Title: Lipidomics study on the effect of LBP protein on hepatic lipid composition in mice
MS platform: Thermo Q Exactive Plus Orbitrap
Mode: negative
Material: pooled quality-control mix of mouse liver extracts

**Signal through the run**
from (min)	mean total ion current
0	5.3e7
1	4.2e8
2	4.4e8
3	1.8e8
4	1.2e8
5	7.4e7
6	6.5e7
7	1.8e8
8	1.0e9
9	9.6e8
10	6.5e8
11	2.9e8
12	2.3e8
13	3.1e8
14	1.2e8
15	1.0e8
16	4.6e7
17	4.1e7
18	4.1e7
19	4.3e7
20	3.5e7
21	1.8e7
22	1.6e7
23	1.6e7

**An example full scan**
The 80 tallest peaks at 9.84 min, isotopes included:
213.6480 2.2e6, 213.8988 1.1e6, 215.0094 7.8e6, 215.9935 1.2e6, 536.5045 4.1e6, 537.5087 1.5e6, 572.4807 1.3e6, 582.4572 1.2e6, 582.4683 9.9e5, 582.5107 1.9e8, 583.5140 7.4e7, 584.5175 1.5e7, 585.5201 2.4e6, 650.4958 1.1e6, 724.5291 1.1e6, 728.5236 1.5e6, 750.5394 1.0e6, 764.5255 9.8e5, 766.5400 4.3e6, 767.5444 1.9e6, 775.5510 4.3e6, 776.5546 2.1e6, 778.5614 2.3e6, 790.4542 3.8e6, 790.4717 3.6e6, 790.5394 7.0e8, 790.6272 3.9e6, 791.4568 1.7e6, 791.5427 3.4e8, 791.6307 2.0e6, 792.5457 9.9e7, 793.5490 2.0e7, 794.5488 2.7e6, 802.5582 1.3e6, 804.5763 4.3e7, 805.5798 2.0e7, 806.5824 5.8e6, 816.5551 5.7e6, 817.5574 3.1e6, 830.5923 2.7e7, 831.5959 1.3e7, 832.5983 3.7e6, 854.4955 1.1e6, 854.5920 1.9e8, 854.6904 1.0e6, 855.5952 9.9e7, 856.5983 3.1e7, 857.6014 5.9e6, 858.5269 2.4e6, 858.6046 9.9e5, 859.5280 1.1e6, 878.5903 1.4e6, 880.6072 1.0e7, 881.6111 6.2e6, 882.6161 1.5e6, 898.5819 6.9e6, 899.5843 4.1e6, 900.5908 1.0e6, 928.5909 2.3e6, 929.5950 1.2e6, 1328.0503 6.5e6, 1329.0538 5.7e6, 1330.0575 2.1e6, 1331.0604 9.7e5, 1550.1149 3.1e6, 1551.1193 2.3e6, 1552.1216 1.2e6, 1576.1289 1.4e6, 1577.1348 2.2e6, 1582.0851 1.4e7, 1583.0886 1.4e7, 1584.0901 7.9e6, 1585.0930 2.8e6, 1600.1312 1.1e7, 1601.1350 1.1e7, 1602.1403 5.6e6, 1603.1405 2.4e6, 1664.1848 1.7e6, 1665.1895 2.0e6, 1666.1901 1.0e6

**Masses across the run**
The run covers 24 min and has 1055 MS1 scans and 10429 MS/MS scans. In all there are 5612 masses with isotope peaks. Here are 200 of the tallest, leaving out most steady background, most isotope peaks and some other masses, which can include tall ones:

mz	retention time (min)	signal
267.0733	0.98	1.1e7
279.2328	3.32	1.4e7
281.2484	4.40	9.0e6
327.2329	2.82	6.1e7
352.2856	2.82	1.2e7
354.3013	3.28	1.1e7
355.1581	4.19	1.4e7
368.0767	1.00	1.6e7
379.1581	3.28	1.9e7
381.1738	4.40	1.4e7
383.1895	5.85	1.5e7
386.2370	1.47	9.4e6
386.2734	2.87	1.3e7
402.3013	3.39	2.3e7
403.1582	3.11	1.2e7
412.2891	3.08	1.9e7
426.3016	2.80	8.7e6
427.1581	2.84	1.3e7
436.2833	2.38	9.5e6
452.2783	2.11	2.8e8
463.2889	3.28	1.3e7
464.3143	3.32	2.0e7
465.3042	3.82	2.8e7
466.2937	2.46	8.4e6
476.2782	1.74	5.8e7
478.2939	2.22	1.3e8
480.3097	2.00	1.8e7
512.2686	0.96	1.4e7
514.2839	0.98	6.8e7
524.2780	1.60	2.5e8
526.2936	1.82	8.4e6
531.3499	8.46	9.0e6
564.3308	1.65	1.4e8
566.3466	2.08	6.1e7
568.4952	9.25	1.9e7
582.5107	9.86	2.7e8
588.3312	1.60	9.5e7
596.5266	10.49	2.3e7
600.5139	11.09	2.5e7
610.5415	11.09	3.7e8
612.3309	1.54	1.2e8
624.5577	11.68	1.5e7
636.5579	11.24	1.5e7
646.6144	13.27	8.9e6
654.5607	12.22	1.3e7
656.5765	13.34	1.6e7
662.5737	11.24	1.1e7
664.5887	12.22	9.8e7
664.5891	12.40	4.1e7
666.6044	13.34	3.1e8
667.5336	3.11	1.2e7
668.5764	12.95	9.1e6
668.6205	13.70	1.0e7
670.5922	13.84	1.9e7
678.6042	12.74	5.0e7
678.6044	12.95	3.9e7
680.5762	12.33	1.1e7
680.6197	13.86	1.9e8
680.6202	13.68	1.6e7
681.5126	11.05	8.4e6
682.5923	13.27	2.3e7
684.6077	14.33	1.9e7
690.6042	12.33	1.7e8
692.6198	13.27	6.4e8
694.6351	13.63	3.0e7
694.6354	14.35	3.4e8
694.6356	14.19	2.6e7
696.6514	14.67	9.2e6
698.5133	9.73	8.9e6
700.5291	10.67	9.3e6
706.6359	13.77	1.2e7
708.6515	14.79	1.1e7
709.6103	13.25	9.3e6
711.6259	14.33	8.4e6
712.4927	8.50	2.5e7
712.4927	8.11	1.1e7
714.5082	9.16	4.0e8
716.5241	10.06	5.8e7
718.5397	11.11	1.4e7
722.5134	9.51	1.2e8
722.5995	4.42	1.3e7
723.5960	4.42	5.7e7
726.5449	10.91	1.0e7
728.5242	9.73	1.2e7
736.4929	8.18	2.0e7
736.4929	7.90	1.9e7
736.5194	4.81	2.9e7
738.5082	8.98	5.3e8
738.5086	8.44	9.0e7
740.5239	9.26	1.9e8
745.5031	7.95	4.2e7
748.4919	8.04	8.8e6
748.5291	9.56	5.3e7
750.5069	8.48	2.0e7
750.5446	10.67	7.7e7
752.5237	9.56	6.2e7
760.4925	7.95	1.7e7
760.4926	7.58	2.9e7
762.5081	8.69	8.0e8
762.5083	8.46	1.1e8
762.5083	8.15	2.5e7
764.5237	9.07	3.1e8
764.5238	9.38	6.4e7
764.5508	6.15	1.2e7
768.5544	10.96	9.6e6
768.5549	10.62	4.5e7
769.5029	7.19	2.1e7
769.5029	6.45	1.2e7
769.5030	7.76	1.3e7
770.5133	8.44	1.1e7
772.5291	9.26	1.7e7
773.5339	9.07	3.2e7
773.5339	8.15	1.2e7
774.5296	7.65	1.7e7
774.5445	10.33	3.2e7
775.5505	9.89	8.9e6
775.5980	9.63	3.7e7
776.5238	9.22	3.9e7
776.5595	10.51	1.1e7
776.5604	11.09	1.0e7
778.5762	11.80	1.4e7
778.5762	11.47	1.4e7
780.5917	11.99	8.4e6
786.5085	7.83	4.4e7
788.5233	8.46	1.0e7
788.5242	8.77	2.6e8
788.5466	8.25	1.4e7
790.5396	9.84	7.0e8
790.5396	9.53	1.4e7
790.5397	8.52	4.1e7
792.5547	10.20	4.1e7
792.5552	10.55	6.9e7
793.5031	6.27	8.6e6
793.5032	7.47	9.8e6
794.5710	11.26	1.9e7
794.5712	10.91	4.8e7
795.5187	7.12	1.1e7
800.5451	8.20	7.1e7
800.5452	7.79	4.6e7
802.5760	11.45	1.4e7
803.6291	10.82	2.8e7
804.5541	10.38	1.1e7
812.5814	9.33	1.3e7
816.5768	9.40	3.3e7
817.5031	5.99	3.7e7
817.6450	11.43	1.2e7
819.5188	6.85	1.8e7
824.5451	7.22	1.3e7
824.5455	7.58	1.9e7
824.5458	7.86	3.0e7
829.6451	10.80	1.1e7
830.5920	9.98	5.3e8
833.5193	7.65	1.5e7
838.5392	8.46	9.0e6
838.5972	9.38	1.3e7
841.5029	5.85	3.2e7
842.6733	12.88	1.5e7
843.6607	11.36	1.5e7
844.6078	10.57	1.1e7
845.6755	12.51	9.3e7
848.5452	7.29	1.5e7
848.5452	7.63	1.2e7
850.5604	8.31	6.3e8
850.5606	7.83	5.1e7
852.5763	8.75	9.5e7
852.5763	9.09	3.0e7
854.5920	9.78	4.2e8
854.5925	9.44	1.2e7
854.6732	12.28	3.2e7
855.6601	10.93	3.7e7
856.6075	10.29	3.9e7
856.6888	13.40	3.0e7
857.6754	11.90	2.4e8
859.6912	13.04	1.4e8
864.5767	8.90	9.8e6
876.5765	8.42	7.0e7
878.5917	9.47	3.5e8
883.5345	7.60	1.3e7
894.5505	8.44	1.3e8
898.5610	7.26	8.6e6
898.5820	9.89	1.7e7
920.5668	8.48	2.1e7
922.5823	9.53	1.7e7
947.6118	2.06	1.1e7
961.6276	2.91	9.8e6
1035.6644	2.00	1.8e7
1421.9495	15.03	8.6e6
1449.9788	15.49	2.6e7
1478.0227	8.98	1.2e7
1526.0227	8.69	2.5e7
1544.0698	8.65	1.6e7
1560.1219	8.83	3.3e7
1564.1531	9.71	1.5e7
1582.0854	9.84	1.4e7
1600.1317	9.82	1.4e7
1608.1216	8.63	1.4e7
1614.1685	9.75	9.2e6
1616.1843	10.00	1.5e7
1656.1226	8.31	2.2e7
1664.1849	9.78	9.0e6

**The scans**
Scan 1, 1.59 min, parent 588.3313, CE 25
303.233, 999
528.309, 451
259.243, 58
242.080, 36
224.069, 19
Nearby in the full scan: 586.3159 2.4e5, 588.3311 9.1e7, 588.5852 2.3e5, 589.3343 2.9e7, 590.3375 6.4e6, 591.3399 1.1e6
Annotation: Lipid: LPC 20:4 (C28H50NO7P, [M+HCOO]-).
Peak assignments:
259.243 C19H31-
303.233 C20H31O2-
528.309 C27H47NO7P- loss of C2H4O2

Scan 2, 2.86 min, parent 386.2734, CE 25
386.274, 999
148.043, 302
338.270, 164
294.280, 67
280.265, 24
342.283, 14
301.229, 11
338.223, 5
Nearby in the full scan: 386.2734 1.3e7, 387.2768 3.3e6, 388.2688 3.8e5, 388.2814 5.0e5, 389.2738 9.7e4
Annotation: Met-C16:0, CCCCCCCCCCCCCCCC(=O)NC(CCSC)C(=O)O or a close isomer (C21H41NO3S, [M-H]-). Class: Carboxylic acids and derivatives.
Peak assignments:
148.043 C5H10NO2S-
280.265 C18H34NO- loss of C3H6O2S
294.280 C19H36NO- loss of C2H4O2S
338.270 C20H36NO3- loss of CH4S
342.283 C20H40NOS- loss of CO2
386.274 C21H40NO3S- precursor

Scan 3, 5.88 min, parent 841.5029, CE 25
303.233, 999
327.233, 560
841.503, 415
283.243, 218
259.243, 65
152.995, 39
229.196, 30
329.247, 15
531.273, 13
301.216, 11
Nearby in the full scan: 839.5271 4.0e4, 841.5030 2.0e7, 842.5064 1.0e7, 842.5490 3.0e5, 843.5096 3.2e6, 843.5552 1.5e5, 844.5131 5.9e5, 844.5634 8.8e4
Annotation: phosphatidylglycerol (or its isomer BMP); PG 20:4_22:6; C48H75O10P; [M-H]-.
Peak assignments:
259.243 C19H31-
283.243 C21H31-
303.233 C20H31O2-
327.233 C22H31O2-
841.503 C48H74O10P- precursor

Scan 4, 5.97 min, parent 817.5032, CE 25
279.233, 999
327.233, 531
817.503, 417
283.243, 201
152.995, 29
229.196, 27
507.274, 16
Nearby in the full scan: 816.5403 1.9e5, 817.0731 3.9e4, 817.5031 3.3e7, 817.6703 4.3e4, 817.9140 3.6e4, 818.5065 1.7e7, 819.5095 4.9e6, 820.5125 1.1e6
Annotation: The fragments point to phosphatidylglycerol (or its isomer BMP): PG 18:2_22:6, C46H75O10P, [M-H]-.
Peak assignments:
279.233 C18H31O2-
283.243 C21H31-
327.233 C22H31O2-
817.503 C46H74O10P- precursor

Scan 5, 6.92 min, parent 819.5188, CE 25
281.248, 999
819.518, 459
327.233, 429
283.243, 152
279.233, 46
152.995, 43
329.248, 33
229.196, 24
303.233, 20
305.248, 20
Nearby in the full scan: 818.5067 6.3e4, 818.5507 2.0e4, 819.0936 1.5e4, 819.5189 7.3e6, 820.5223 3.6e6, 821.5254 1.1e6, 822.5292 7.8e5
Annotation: Lipid: PG 18:1_22:6 (C46H77O10P, [M-H]-). Chain lengths come from the fragments; sn-positions and double-bond positions are open.
Peak assignments:
152.995 C3H6O5P-
279.233 C18H31O2-
281.248 C18H33O2-
283.243 C21H31-
327.233 C22H31O2-
819.518 C46H76O10P- precursor

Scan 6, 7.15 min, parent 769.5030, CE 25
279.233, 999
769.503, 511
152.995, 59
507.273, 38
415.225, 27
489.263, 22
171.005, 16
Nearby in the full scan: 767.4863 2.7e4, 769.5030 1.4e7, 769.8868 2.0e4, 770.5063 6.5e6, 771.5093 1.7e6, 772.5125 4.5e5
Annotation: The fragments point to phosphatidylglycerol (or its isomer BMP): PG 18:2_18:2, C42H75O10P, [M-H]-. Double-bond positions are not determined.
Peak assignments:
152.995 C3H6O5P-
279.233 C18H31O2-
769.503 C42H74O10P- precursor

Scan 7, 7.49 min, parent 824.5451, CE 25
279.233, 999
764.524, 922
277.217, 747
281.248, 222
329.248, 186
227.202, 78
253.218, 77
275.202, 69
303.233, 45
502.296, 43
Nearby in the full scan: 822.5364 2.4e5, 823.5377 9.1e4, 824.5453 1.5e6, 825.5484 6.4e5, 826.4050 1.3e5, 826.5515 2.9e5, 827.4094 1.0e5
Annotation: [M+HCOO]- of PC 18:2_18:3, C44H78NO8P (rule-based lipid annotation).
Peak assignments:
227.202 C14H27O2-
253.218 C16H29O2-
275.202 C18H27O2-
277.217 C18H29O2-
279.233 C18H31O2-
281.248 C18H33O2-
303.233 C20H31O2-
329.248 C22H33O2-
764.524 C43H75NO8P- loss of C2H4O2

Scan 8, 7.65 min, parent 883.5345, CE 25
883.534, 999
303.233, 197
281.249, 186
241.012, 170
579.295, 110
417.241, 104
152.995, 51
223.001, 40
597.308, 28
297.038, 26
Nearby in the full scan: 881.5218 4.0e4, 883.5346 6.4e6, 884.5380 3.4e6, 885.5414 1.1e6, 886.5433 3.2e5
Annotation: Lipid: PI 18:1_20:4 (C47H81O13P, [M-H]-).
Peak assignments:
152.995 C3H6O5P-
223.001 C6H8O7P-
241.012 C6H10O8P-
281.249 C18H33O2-
297.038 C9H14O9P-
303.233 C20H31O2-
417.241 C21H38O6P-
579.295 C27H48O11P-
883.534 C47H80O13P- precursor

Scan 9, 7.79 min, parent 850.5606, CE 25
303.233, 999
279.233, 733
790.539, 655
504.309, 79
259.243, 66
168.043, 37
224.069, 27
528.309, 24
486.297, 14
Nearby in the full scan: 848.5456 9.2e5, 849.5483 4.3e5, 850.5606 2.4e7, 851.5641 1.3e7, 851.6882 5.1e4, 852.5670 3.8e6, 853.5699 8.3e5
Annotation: Lipid: PC 18:2_20:4 (C46H80NO8P, [M+HCOO]-).
Peak assignments:
259.243 C19H31-
279.233 C18H31O2-
303.233 C20H31O2-
504.309 C25H47NO7P-
790.539 C45H77NO8P- loss of C2H4O2

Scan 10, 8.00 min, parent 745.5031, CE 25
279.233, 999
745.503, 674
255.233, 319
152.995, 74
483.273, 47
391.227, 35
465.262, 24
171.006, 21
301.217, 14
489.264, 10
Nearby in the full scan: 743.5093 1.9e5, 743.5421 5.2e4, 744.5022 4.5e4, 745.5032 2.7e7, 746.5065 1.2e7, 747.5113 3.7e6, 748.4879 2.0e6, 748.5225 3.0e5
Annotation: phosphatidylglycerol (or its isomer BMP); PG 16:0_18:2; C40H75O10P; [M-H]-.
Peak assignments:
152.995 C3H6O5P-
255.233 C16H31O2-
279.233 C18H31O2-
483.273 C22H44O9P-
745.503 C40H74O10P- precursor

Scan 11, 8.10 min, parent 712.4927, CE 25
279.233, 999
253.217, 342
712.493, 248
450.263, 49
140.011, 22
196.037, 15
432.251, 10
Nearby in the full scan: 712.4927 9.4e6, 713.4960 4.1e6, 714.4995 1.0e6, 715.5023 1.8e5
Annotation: Fragments are those of a phosphatidylethanolamine. Mass fits PE 16:1_18:2, C39H72NO8P, as [M-H]-. Double-bond positions are not determined.
Peak assignments:
253.217 C16H29O2-
279.233 C18H31O2-
450.263 C21H41NO7P-
712.493 C39H71NO8P- precursor

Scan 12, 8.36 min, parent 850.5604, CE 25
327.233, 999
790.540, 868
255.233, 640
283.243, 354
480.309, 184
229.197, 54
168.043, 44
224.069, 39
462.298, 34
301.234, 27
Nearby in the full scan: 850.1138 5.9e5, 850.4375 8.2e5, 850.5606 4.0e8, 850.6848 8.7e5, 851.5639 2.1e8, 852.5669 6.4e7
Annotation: PC 16:0_22:6, C46H80NO8P, [M+HCOO]-; phosphatidylcholine by its class-specific fragments.
Peak assignments:
168.043 C4H11NO4P-
229.197 C17H25-
255.233 C16H31O2-
283.243 C21H31-
327.233 C22H31O2-
480.309 C23H47NO7P-
790.540 C45H77NO8P- loss of C2H4O2

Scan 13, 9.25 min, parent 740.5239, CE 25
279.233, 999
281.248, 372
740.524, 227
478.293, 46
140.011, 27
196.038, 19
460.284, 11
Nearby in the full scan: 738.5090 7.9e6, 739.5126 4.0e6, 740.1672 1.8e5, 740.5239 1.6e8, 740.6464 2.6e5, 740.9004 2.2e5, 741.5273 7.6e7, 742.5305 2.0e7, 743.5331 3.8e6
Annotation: [M-H]- of PE 18:1_18:2, C41H76NO8P (rule-based lipid annotation).
Peak assignments:
279.233 C18H31O2-
281.248 C18H33O2-
478.293 C23H45NO7P-
740.524 C41H75NO8P- precursor

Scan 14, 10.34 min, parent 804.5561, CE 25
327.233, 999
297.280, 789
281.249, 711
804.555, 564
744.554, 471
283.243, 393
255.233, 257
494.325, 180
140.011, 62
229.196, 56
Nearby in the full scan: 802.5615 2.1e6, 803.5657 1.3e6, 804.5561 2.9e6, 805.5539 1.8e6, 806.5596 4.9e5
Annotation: Lipid: PE 19:0_22:6 (C46H80NO8P, [M-H]-).
Peak assignments:
140.011 C2H7NO4P-
229.196 C17H25-
255.233 C16H31O2-
281.249 C18H33O2-
283.243 C21H31-
297.280 C19H37O2-
327.233 C22H31O2-
494.325 C24H49NO7P-
804.555 C46H79NO8P- precursor

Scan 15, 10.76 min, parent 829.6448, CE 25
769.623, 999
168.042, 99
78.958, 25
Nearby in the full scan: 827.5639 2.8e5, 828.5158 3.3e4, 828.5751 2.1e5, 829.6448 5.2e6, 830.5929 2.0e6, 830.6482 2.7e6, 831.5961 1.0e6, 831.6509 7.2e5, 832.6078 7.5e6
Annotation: Lipid SM 40:2;O2 (C45H89N2O6P, [M+HCOO]-); chains and positions are not fixed.
Peak assignments:
168.042 C4H11NO4P-
769.623 C44H86N2O6P- loss of C2H4O2

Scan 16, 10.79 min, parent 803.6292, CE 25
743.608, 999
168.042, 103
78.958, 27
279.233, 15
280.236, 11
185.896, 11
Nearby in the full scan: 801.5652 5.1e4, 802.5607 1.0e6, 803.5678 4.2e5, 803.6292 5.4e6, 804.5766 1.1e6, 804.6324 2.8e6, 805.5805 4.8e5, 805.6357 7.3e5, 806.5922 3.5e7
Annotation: SM 38:1;O2, C43H87N2O6P, [M+HCOO]-; sphingomyelin by its class-specific fragments.
Peak assignments:
168.042 C4H11NO4P-
743.608 C42H84N2O6P- loss of C2H4O2

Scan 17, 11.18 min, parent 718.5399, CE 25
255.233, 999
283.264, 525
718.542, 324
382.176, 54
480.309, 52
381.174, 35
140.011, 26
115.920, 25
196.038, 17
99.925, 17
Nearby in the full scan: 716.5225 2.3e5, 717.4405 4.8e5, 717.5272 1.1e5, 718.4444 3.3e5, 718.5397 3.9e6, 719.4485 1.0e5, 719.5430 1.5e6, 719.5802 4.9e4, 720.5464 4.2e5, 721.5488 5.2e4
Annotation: PE 16:0_18:0, C39H78NO8P, [M-H]-; phosphatidylethanolamine by its class-specific fragments. The spectrum gives chain length, not branching or attachment site.
Peak assignments:
255.233 C16H31O2-
283.264 C18H35O2-
480.309 C23H47NO7P-
718.542 C39H77NO8P- precursor

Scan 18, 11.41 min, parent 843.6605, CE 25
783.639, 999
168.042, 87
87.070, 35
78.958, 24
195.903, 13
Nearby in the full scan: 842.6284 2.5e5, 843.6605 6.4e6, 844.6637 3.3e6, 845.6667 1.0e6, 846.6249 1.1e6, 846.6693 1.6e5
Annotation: Fragments are those of a sphingomyelin. Mass fits SM 41:2;O2, C46H91N2O6P, as [M+HCOO]-.
Peak assignments:
168.042 C4H11NO4P-
783.639 C45H88N2O6P- loss of C2H4O2

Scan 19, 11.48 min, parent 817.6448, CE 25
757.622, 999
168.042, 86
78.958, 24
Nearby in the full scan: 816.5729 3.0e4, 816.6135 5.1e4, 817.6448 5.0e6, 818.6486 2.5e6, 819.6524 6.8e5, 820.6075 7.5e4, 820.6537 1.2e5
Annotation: Lipid SM 39:1;O2 (C44H89N2O6P, [M+HCOO]-); chains and positions are not fixed.
Peak assignments:
168.042 C4H11NO4P-
757.622 C43H86N2O6P- loss of C2H4O2

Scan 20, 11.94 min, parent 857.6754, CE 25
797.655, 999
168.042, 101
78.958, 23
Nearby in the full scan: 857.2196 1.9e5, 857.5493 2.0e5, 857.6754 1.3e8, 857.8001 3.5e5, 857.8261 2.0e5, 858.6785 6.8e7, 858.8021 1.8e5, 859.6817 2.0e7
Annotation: Lipid SM 42:2;O2 (C47H93N2O6P, [M+HCOO]-); chains and positions are not fixed.
Peak assignments:
168.042 C4H11NO4P-
797.655 C46H90N2O6P- loss of C2H4O2

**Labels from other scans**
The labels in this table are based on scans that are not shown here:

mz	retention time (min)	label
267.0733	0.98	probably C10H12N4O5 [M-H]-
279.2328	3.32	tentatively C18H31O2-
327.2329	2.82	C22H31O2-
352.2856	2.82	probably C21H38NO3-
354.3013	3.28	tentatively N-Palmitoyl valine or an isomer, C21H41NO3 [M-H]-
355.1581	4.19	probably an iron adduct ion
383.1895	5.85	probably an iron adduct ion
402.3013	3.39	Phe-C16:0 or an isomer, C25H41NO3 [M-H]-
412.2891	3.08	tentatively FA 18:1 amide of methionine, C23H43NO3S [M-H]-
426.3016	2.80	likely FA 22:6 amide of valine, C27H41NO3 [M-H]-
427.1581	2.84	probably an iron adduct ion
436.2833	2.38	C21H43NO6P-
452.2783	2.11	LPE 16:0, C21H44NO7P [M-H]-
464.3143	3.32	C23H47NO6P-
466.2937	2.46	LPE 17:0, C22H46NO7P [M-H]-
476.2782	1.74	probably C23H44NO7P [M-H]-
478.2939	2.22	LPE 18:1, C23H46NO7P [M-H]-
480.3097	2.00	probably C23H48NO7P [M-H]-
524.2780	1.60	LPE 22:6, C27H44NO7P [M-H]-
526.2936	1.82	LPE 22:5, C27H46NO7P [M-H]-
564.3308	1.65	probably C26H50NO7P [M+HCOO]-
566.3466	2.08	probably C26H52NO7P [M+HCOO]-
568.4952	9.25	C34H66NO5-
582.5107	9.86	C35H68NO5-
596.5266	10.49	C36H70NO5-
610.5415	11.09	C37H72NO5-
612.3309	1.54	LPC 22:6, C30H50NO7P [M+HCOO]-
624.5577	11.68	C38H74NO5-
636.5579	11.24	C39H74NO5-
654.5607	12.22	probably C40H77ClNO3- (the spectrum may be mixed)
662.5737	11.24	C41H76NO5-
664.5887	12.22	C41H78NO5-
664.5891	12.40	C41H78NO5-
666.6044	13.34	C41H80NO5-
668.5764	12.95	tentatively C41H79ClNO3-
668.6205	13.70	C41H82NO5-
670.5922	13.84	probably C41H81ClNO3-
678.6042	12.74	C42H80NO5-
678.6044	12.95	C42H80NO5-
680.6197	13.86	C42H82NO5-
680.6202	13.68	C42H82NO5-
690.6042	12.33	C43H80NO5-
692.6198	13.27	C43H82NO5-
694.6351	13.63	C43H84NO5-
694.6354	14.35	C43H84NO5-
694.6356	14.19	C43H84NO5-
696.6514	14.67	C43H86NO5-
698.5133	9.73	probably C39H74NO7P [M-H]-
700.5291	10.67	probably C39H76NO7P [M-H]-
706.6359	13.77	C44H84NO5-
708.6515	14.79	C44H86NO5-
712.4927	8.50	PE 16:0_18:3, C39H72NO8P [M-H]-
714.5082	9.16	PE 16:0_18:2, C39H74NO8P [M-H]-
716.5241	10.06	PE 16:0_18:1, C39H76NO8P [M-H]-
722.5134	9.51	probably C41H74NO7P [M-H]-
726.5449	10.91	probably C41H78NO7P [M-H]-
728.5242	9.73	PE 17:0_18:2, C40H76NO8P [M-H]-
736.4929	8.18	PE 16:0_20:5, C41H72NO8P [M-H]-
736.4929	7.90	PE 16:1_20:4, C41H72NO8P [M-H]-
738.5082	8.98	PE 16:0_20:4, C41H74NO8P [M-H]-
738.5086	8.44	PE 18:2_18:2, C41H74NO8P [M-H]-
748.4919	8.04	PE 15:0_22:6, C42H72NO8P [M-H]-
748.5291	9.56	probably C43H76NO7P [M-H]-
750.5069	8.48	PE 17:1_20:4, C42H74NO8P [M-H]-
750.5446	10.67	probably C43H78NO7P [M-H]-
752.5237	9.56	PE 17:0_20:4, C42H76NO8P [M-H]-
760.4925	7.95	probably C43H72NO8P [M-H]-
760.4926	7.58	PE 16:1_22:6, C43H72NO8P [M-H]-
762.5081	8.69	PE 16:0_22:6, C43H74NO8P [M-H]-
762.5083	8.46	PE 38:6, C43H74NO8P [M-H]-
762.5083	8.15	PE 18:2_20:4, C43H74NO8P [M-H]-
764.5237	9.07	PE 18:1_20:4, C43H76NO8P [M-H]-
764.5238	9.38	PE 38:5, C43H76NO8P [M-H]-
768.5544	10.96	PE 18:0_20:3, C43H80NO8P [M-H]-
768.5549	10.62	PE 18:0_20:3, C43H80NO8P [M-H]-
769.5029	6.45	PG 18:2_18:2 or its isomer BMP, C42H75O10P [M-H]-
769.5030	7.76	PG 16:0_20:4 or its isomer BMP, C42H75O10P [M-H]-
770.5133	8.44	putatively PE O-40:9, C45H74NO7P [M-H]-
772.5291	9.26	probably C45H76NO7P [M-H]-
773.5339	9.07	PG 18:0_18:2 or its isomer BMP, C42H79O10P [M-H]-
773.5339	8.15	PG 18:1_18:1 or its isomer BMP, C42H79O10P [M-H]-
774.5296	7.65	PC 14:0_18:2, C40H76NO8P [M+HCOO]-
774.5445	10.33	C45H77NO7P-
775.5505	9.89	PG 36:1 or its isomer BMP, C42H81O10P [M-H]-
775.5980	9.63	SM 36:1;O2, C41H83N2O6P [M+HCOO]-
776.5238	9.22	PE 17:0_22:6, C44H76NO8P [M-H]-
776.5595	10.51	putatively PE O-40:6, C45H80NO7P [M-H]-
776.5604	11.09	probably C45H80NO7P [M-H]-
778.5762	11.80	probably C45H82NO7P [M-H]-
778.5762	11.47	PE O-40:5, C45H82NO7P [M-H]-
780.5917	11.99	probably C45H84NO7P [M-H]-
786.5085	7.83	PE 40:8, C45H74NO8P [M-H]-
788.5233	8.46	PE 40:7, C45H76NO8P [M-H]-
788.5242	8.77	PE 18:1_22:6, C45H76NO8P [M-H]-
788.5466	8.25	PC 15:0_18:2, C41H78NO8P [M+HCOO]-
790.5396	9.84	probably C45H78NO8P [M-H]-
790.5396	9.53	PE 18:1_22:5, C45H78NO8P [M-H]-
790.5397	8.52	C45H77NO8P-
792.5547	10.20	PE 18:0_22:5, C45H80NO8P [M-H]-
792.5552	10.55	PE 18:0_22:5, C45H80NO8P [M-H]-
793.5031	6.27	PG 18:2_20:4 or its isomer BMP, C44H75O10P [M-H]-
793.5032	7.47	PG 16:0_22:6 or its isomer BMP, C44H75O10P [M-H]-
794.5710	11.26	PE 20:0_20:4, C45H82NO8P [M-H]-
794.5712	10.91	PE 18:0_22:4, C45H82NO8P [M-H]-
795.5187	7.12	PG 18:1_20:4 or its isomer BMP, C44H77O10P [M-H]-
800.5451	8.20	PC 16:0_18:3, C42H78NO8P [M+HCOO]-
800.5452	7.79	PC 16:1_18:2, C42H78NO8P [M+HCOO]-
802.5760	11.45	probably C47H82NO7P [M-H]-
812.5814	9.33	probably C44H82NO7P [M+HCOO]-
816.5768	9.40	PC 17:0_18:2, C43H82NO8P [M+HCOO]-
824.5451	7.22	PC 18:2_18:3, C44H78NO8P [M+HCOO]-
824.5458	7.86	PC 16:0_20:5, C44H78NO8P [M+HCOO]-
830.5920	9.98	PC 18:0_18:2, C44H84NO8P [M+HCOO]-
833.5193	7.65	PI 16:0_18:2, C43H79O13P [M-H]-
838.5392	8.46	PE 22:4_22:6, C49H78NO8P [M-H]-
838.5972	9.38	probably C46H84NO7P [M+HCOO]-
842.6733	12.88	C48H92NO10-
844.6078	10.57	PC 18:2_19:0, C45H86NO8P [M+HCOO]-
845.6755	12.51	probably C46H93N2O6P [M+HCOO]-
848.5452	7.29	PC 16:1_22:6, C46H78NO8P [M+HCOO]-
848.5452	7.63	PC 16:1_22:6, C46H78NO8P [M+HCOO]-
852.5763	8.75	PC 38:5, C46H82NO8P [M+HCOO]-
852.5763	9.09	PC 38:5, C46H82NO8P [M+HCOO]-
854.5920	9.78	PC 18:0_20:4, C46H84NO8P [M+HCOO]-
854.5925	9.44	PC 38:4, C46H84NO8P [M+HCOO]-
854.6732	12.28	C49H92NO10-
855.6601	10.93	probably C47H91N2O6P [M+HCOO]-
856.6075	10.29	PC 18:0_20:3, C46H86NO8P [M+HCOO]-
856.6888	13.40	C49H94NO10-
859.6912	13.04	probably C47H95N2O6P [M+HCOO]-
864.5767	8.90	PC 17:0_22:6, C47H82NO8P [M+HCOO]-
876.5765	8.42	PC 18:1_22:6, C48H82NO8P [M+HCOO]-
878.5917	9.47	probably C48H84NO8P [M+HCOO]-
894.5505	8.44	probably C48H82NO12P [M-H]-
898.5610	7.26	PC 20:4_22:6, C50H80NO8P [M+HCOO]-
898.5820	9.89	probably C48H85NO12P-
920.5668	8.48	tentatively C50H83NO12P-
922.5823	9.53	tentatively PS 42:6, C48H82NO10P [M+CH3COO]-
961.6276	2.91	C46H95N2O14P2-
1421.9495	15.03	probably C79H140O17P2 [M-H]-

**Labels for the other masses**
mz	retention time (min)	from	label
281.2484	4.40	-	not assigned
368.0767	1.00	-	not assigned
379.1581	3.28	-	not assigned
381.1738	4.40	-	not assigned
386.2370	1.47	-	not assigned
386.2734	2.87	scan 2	Met-C16:0 or an isomer, C21H41NO3S [M-H]-
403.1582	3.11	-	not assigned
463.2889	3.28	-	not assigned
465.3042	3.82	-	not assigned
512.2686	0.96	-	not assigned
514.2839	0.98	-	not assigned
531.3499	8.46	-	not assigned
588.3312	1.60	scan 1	LPC 20:4, C28H50NO7P [M+HCOO]-
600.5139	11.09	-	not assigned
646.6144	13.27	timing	probably [M-H]- of the molecule that gives 692.6198 (C42H81NO3)
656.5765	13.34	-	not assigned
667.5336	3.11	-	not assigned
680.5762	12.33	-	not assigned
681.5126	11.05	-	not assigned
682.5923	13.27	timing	probably [M+Cl]- of the molecule that gives 692.6198 (C42H81NO3)
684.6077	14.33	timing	probably [M+Cl]- of the molecule that gives 694.6354 (C42H83NO3)
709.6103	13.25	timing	probably [M+NO3]- of the molecule that gives 692.6198 (C42H81NO3)
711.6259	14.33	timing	probably [M+NO3]- of the molecule that gives 694.6354 (C42H83NO3)
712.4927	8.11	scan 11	PE 16:1_18:2, C39H72NO8P [M-H]-
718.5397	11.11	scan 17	PE 16:0_18:0, C39H78NO8P [M-H]-
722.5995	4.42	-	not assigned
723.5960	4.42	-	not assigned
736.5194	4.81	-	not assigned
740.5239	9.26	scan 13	PE 18:1_18:2, C41H76NO8P [M-H]-
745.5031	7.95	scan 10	PG 16:0_18:2 or its isomer BMP, C40H75O10P [M-H]-
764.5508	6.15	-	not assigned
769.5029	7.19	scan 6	PG 18:2_18:2 or its isomer BMP, C42H75O10P [M-H]-
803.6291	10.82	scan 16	SM 38:1;O2, C43H87N2O6P [M+HCOO]-
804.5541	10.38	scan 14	PE 19:0_22:6, C46H80NO8P [M-H]-
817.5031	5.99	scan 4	PG 18:2_22:6 or its isomer BMP, C46H75O10P [M-H]-
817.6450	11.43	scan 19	SM 39:1;O2, C44H89N2O6P [M+HCOO]-
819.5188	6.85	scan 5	PG 18:1_22:6 or its isomer BMP, C46H77O10P [M-H]-
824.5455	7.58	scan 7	PC 18:2_18:3, C44H78NO8P [M+HCOO]-
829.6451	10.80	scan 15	SM 40:2;O2, C45H89N2O6P [M+HCOO]-
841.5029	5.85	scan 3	PG 20:4_22:6 or its isomer BMP, C48H75O10P [M-H]-
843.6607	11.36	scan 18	SM 41:2;O2, C46H91N2O6P [M+HCOO]-
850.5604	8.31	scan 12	PC 16:0_22:6, C46H80NO8P [M+HCOO]-
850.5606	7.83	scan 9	PC 18:2_20:4, C46H80NO8P [M+HCOO]-
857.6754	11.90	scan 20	SM 42:2;O2, C47H93N2O6P [M+HCOO]-
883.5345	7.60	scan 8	PI 18:1_20:4, C47H81O13P [M-H]-
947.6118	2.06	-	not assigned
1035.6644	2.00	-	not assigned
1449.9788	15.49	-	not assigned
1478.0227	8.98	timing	probably [2M-H]- of the molecule that gives 738.5082 (PE 16:0_20:4)
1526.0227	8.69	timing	probably [2M-H]- of the molecule that gives 762.5081 (PE 16:0_22:6)
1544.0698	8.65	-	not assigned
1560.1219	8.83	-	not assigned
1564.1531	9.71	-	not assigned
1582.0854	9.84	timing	probably [2M-H]- of the molecule that gives 790.5396 (C45H78NO8P)
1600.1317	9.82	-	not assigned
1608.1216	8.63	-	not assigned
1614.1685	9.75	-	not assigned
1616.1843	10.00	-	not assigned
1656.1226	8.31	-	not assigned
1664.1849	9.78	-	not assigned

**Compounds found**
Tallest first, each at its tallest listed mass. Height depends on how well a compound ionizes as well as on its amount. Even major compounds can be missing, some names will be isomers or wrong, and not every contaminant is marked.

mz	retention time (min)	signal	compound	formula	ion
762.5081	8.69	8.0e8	PE 16:0_22:6	C43H74NO8P	[M-H]-
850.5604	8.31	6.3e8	PC 16:0_22:6	C46H80NO8P	[M+HCOO]-
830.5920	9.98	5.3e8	PC 18:0_18:2	C44H84NO8P	[M+HCOO]-
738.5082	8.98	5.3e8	PE 16:0_20:4	C41H74NO8P	[M-H]-
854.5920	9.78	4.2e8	PC 18:0_20:4	C46H84NO8P	[M+HCOO]-
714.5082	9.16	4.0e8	PE 16:0_18:2	C39H74NO8P	[M-H]-
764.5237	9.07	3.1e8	PE 18:1_20:4	C43H76NO8P	[M-H]-
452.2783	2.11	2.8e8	LPE 16:0	C21H44NO7P	[M-H]-
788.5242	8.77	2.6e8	PE 18:1_22:6	C45H76NO8P	[M-H]-
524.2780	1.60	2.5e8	LPE 22:6	C27H44NO7P	[M-H]-
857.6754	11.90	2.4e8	SM 42:2;O2	C47H93N2O6P	[M+HCOO]-
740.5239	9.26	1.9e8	PE 18:1_18:2	C41H76NO8P	[M-H]-
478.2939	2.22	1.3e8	LPE 18:1	C23H46NO7P	[M-H]-
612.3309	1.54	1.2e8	LPC 22:6	C30H50NO7P	[M+HCOO]-
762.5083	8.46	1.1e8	PE 38:6	C43H74NO8P	[M-H]-
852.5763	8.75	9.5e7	PC 38:5	C46H82NO8P	[M+HCOO]-
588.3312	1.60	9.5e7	LPC 20:4	C28H50NO7P	[M+HCOO]-
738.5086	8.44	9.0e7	PE 18:2_18:2	C41H74NO8P	[M-H]-
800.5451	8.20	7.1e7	PC 16:0_18:3	C42H78NO8P	[M+HCOO]-
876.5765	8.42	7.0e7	PC 18:1_22:6	C48H82NO8P	[M+HCOO]-
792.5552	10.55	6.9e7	PE 18:0_22:5	C45H80NO8P	[M-H]-
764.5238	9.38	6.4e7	PE 38:5	C43H76NO8P	[M-H]-
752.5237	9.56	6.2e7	PE 17:0_20:4	C42H76NO8P	[M-H]-
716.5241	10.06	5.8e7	PE 16:0_18:1	C39H76NO8P	[M-H]-
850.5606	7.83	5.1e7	PC 18:2_20:4	C46H80NO8P	[M+HCOO]-
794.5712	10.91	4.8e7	PE 18:0_22:4	C45H82NO8P	[M-H]-
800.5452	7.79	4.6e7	PC 16:1_18:2	C42H78NO8P	[M+HCOO]-
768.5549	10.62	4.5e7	PE 18:0_20:3	C43H80NO8P	[M-H]-
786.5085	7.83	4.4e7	PE 40:8	C45H74NO8P	[M-H]-
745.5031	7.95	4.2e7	PG 16:0_18:2 or its isomer BMP	C40H75O10P	[M-H]-
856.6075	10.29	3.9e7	PC 18:0_20:3	C46H86NO8P	[M+HCOO]-
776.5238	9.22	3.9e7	PE 17:0_22:6	C44H76NO8P	[M-H]-
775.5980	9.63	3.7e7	SM 36:1;O2	C41H83N2O6P	[M+HCOO]-
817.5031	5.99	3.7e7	PG 18:2_22:6 or its isomer BMP	C46H75O10P	[M-H]-
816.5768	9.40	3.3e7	PC 17:0_18:2	C43H82NO8P	[M+HCOO]-
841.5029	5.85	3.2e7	PG 20:4_22:6 or its isomer BMP	C48H75O10P	[M-H]-
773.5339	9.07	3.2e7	PG 18:0_18:2 or its isomer BMP	C42H79O10P	[M-H]-
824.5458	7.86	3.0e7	PC 16:0_20:5	C44H78NO8P	[M+HCOO]-
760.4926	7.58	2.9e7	PE 16:1_22:6	C43H72NO8P	[M-H]-
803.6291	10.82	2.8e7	SM 38:1;O2	C43H87N2O6P	[M+HCOO]-
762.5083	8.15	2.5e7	PE 18:2_20:4	C43H74NO8P	[M-H]-
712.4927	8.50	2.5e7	PE 16:0_18:3	C39H72NO8P	[M-H]-
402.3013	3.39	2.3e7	Phe-C16:0 or an isomer	C25H41NO3	[M-H]-
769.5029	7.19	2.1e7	PG 18:2_18:2 or its isomer BMP	C42H75O10P	[M-H]-
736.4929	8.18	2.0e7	PE 16:0_20:5	C41H72NO8P	[M-H]-
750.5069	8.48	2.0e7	PE 17:1_20:4	C42H74NO8P	[M-H]-
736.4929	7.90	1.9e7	PE 16:1_20:4	C41H72NO8P	[M-H]-
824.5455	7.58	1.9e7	PC 18:2_18:3	C44H78NO8P	[M+HCOO]-
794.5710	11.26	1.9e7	PE 20:0_20:4	C45H82NO8P	[M-H]-
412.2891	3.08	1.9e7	tentatively FA 18:1 amide of methionine	C23H43NO3S	[M-H]-
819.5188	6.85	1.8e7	PG 18:1_22:6 or its isomer BMP	C46H77O10P	[M-H]-
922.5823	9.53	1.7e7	tentatively PS 42:6	C48H82NO10P	[M+CH3COO]-
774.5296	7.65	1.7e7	PC 14:0_18:2	C40H76NO8P	[M+HCOO]-
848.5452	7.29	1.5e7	PC 16:1_22:6	C46H78NO8P	[M+HCOO]-
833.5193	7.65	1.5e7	PI 16:0_18:2	C43H79O13P	[M-H]-
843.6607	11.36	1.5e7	SM 41:2;O2	C46H91N2O6P	[M+HCOO]-
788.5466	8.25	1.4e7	PC 15:0_18:2	C41H78NO8P	[M+HCOO]-
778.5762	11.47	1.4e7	PE O-40:5	C45H82NO7P	[M-H]-
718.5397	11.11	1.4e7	PE 16:0_18:0	C39H78NO8P	[M-H]-
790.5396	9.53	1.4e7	PE 18:1_22:5	C45H78NO8P	[M-H]-
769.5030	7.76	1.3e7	PG 16:0_20:4 or its isomer BMP	C42H75O10P	[M-H]-
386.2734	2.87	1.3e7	Met-C16:0 or an isomer	C21H41NO3S	[M-H]-
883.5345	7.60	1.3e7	PI 18:1_20:4	C47H81O13P	[M-H]-
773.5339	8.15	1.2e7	PG 18:1_18:1 or its isomer BMP	C42H79O10P	[M-H]-
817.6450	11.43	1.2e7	SM 39:1;O2	C44H89N2O6P	[M+HCOO]-
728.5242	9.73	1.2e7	PE 17:0_18:2	C40H76NO8P	[M-H]-
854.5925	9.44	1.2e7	PC 38:4	C46H84NO8P	[M+HCOO]-
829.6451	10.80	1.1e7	SM 40:2;O2	C45H89N2O6P	[M+HCOO]-
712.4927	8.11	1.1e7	PE 16:1_18:2	C39H72NO8P	[M-H]-
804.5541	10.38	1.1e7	PE 19:0_22:6	C46H80NO8P	[M-H]-